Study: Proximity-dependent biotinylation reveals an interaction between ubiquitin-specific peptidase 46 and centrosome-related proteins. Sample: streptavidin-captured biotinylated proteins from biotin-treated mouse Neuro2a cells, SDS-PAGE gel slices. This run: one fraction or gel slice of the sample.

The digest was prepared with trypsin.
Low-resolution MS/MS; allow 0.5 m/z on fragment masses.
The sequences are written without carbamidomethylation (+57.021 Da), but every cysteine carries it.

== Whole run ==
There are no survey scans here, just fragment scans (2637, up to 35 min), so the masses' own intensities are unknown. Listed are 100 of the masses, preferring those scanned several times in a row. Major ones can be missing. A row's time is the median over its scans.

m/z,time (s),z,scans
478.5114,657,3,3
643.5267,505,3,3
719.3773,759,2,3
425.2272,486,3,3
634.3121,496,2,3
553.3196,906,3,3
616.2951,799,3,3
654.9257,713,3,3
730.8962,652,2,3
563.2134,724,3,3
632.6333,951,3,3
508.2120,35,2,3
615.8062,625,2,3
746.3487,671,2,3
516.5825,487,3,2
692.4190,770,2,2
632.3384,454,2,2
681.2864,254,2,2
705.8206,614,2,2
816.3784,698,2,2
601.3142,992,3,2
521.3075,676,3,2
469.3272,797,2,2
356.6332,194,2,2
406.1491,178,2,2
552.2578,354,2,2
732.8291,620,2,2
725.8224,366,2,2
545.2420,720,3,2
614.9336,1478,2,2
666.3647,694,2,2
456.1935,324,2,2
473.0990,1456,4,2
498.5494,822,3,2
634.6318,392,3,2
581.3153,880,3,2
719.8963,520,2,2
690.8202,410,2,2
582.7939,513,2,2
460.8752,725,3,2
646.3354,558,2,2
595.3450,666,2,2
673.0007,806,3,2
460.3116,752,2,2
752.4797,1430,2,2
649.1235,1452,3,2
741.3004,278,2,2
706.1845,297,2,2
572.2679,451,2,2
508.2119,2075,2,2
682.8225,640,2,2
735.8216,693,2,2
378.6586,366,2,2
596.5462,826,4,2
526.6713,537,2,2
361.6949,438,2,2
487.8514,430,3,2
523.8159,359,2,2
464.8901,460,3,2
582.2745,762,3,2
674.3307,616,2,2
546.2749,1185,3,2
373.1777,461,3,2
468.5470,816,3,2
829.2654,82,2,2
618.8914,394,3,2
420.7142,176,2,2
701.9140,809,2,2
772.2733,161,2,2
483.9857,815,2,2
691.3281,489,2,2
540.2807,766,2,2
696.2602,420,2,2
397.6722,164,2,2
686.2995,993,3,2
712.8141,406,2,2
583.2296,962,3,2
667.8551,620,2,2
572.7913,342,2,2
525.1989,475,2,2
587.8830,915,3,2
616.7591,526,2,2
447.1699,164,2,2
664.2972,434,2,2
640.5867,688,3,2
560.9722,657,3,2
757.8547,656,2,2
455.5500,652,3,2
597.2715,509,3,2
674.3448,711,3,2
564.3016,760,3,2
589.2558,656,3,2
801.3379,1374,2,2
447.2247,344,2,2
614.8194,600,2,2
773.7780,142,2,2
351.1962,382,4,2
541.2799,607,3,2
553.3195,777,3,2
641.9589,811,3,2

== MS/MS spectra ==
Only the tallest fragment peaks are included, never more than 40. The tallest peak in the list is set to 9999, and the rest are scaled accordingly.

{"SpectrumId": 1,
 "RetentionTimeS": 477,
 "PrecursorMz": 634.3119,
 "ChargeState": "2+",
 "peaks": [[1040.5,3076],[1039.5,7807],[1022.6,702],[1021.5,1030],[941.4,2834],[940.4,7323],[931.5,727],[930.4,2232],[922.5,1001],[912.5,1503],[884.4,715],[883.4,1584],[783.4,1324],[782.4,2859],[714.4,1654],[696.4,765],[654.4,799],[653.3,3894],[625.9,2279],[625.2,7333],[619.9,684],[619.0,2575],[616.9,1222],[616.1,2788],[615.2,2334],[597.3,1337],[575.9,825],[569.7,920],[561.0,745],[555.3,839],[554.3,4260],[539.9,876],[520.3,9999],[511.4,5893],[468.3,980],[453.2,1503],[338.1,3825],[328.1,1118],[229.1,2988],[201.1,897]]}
Marked peaks:
338.1,y2+ +YR
453.2,y3+ +D
554.3,y4+ +T
653.3,y5+ +V
782.4,y6+ +E
883.4,y7+ +T
940.4,y8+ +G
1039.5,y9+ +V
520.3,y9++
229.1,b2+ +VE
328.1,b3+ +V
615.2,b6+ +GTE
714.4,b7+ +V
930.4,b9+ +TD
922.5,y8-H2O+
1021.5,y9-H2O+
511.4,y9-H2O++
575.9,y10-H2O++
468.3,b5-H2O+
597.3,b6-H2O+
696.4,b7-H2O+
912.5,b9-H2O+
201.1,a2+
625.2,parent-H2O++
555.3,y4+ isotope
654.4,y5+ isotope
783.4,y6+ isotope
884.4,y7+ isotope
931.5,b9+ isotope
941.4,y8+ isotope
1040.5,y9+ isotope
Candidates, best first:
1. VEVGTEVTDYR (very high, 99%)
From: Acetyl-CoA carboxylase 1 (Acaca, Q5SWU9)

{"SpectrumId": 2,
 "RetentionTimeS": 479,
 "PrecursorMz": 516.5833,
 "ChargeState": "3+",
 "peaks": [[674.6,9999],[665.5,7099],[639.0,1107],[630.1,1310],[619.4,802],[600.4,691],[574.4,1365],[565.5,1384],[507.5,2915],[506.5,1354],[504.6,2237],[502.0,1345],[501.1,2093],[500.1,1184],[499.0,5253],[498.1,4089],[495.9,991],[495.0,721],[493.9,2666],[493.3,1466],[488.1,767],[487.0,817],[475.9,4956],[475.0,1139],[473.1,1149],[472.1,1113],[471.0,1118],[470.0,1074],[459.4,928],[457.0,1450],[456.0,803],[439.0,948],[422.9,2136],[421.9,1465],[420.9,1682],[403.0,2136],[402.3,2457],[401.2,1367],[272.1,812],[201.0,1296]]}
Marked peaks:
619.4,y5+
475.0,y8++ +AEE
574.4,y10++ +AQ
674.6,y12++ +AE
201.0,b2+ +AE
600.4,b6+
665.5,y12-H2O++
272.1,y2+ or b3+
565.5,b11++ or y10-H2O++
639.0,y11++ or b12++
Candidates, best first:
1. AEAEAQAEELSFPR (very high, 99%)
From: Pyruvate carboxylase, mitochondrial (Pc, Q05920)

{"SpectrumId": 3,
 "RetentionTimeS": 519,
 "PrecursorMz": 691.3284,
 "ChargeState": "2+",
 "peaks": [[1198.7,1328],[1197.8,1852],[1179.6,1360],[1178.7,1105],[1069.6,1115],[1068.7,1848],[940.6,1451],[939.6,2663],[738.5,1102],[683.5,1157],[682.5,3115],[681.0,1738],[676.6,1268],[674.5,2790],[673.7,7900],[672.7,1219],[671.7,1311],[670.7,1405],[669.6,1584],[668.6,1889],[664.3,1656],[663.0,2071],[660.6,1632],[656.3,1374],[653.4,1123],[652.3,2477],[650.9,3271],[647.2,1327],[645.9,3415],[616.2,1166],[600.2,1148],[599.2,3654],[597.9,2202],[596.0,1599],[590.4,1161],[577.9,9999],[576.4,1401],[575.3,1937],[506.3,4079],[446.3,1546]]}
Marked peaks:
446.3,y4+
575.3,y5+ +E
738.5,y6+ +Y
939.6,y8+ +SN
1068.7,y9+ +E
1197.8,y10+ +E
599.2,y10++
1178.7,b10+
1179.6,y10-H2O+
682.5,parent-H2O++
940.6,y8+ isotope
1069.6,y9+ isotope
1198.7,y10+ isotope
Candidates, best first:
1. ALEESNYELEGK (very high, 99%)
From: Keratin, type I cytoskeletal 10 (KRT10, P13645, Homo sapiens) (or a close relative), a common contaminant

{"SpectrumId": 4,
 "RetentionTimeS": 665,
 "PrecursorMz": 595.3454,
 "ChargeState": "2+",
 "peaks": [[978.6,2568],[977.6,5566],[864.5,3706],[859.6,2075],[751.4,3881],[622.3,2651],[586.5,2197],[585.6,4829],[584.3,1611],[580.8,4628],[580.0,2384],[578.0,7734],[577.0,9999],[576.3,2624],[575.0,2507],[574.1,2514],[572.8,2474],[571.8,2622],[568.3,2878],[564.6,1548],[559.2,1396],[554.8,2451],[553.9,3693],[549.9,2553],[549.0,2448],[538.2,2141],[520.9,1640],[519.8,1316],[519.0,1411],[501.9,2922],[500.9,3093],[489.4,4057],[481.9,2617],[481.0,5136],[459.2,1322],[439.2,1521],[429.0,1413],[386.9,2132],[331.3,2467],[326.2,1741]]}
Marked peaks:
331.3,y3+ +PSK
459.2,y4+ +Q
622.3,y5+ +Y
751.4,y6+ +E
864.5,y7+ +L
977.6,y8+ +I
489.4,y8++
326.2,b3+ +IVI
439.2,b4+ +L
568.3,b5+ +E
859.6,b7+ +YQ
978.6,y8+ isotope
Candidates, best first:
1. IVILEYQPSK (very high, 99%)
From: Splicing factor 3B subunit 3 (Sf3b3, Q921M3)

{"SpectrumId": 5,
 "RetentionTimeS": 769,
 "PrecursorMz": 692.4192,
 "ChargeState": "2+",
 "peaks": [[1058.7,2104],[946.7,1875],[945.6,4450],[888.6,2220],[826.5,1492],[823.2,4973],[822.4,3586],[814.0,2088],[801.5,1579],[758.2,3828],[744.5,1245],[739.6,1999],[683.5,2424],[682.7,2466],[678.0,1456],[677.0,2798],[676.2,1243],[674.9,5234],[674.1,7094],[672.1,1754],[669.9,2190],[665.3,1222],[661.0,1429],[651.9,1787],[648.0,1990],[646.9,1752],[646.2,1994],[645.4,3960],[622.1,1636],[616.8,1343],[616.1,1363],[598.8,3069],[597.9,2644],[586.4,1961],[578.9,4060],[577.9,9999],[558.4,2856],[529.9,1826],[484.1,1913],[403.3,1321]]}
Marked peaks:
558.4,y6+
645.4,y7+ +S
744.5,y8+ +V
801.5,y9+ +G
888.6,y10+ +S
945.6,y11+ +G
1058.7,y12+ +I
529.9,y12++
586.4,y13++ +I
739.6,b8+
826.5,b9+ +S
946.7,y11+ isotope
Candidates, best first:
1. VIIIGSGVSGLAAAR (very high, 99%)
From: Lysine-specific histone demethylase 1A (Kdm1a, Q6ZQ88)

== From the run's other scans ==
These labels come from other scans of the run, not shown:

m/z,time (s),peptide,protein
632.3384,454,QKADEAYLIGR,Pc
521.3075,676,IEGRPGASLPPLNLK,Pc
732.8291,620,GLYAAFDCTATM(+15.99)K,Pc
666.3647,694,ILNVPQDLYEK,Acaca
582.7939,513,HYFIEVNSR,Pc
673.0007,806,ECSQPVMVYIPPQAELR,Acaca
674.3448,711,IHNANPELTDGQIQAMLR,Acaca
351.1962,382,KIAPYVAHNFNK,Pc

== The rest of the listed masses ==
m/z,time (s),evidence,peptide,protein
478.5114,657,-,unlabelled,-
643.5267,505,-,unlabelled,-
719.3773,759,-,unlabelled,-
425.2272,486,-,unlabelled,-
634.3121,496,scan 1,VEVGTEVTDYR,Acaca
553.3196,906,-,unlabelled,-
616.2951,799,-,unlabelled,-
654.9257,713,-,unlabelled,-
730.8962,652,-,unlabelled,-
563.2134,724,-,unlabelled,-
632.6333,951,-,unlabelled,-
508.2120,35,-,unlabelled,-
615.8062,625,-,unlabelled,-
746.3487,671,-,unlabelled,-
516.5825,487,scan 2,AEAEAQAEELSFPR,Pc
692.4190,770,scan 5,VIIIGSGVSGLAAAR,Kdm1a
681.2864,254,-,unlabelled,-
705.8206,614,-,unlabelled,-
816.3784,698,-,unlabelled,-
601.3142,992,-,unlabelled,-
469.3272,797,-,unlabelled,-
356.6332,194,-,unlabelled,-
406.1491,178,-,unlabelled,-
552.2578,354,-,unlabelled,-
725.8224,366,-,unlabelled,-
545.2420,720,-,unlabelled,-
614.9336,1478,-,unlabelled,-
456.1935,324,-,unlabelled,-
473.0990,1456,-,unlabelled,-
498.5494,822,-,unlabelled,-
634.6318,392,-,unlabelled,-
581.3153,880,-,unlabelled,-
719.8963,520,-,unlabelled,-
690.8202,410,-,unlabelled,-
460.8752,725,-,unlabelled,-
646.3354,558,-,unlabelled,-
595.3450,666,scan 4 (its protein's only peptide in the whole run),IVILEYQPSK,Sf3b3 (rests on one peptide)
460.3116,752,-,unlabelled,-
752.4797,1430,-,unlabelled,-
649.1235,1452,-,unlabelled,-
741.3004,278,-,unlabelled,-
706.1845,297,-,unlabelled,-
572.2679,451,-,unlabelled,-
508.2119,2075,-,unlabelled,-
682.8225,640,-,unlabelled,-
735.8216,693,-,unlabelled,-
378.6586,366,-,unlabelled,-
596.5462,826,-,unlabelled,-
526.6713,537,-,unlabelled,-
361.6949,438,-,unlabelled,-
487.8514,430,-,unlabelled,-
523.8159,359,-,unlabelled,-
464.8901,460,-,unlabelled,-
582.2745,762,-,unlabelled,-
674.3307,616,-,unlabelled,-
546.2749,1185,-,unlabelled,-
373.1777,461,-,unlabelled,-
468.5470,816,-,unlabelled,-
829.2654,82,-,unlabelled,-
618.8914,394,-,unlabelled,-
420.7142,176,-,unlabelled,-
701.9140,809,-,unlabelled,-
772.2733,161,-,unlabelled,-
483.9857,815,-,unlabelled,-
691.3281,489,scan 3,ALEESNYELEGK,"KRT10 of Homo sapiens (or a close relative), a contaminant"
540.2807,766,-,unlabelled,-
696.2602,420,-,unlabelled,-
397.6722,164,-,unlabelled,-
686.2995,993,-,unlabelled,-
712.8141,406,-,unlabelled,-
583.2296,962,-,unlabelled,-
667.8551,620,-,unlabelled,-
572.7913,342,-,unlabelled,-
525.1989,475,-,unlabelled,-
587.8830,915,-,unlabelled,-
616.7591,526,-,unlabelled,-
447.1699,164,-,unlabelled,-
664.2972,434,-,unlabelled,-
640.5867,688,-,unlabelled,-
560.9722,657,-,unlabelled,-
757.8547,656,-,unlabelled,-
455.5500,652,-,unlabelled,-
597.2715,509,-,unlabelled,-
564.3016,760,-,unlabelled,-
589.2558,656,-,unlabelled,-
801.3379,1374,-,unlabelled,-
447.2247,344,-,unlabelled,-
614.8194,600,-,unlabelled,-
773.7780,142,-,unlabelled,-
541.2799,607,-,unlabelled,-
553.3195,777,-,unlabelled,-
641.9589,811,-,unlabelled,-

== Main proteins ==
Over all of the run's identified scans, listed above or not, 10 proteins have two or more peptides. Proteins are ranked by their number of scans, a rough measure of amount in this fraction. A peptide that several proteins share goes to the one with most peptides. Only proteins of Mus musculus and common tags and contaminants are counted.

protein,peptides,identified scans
"Pyruvate carboxylase, mitochondrial (Pc, Q05920)",78,157
"Acetyl-CoA carboxylase 1 (Acaca, Q5SWU9)",72,97
"Keratin, type I cytoskeletal 10 (KRT10, P13645, Homo sapiens), a common contaminant",16,21
"Keratin, type II cytoskeletal 2 epidermal (KRT2, P35908, Homo sapiens), a common contaminant",16,19
"Keratin, type II cytoskeletal 1 (KRT1, P04264, Homo sapiens), a common contaminant",14,16
"Keratin, type I cytoskeletal 9 (KRT9, P35527, Homo sapiens), a common contaminant",10,11
"Protein deacetylase HDAC6 (Hdac6, Q9Z2V5)",9,10
"Lysine-specific histone demethylase 1A (Kdm1a, Q6ZQ88)",2,3
"Methylcrotonoyl-CoA carboxylase beta chain, mitochondrial (Mccc2, Q3ULD5)",2,3
"Putative gag-pol protein (gag-pol, A0A346I7J8)",2,2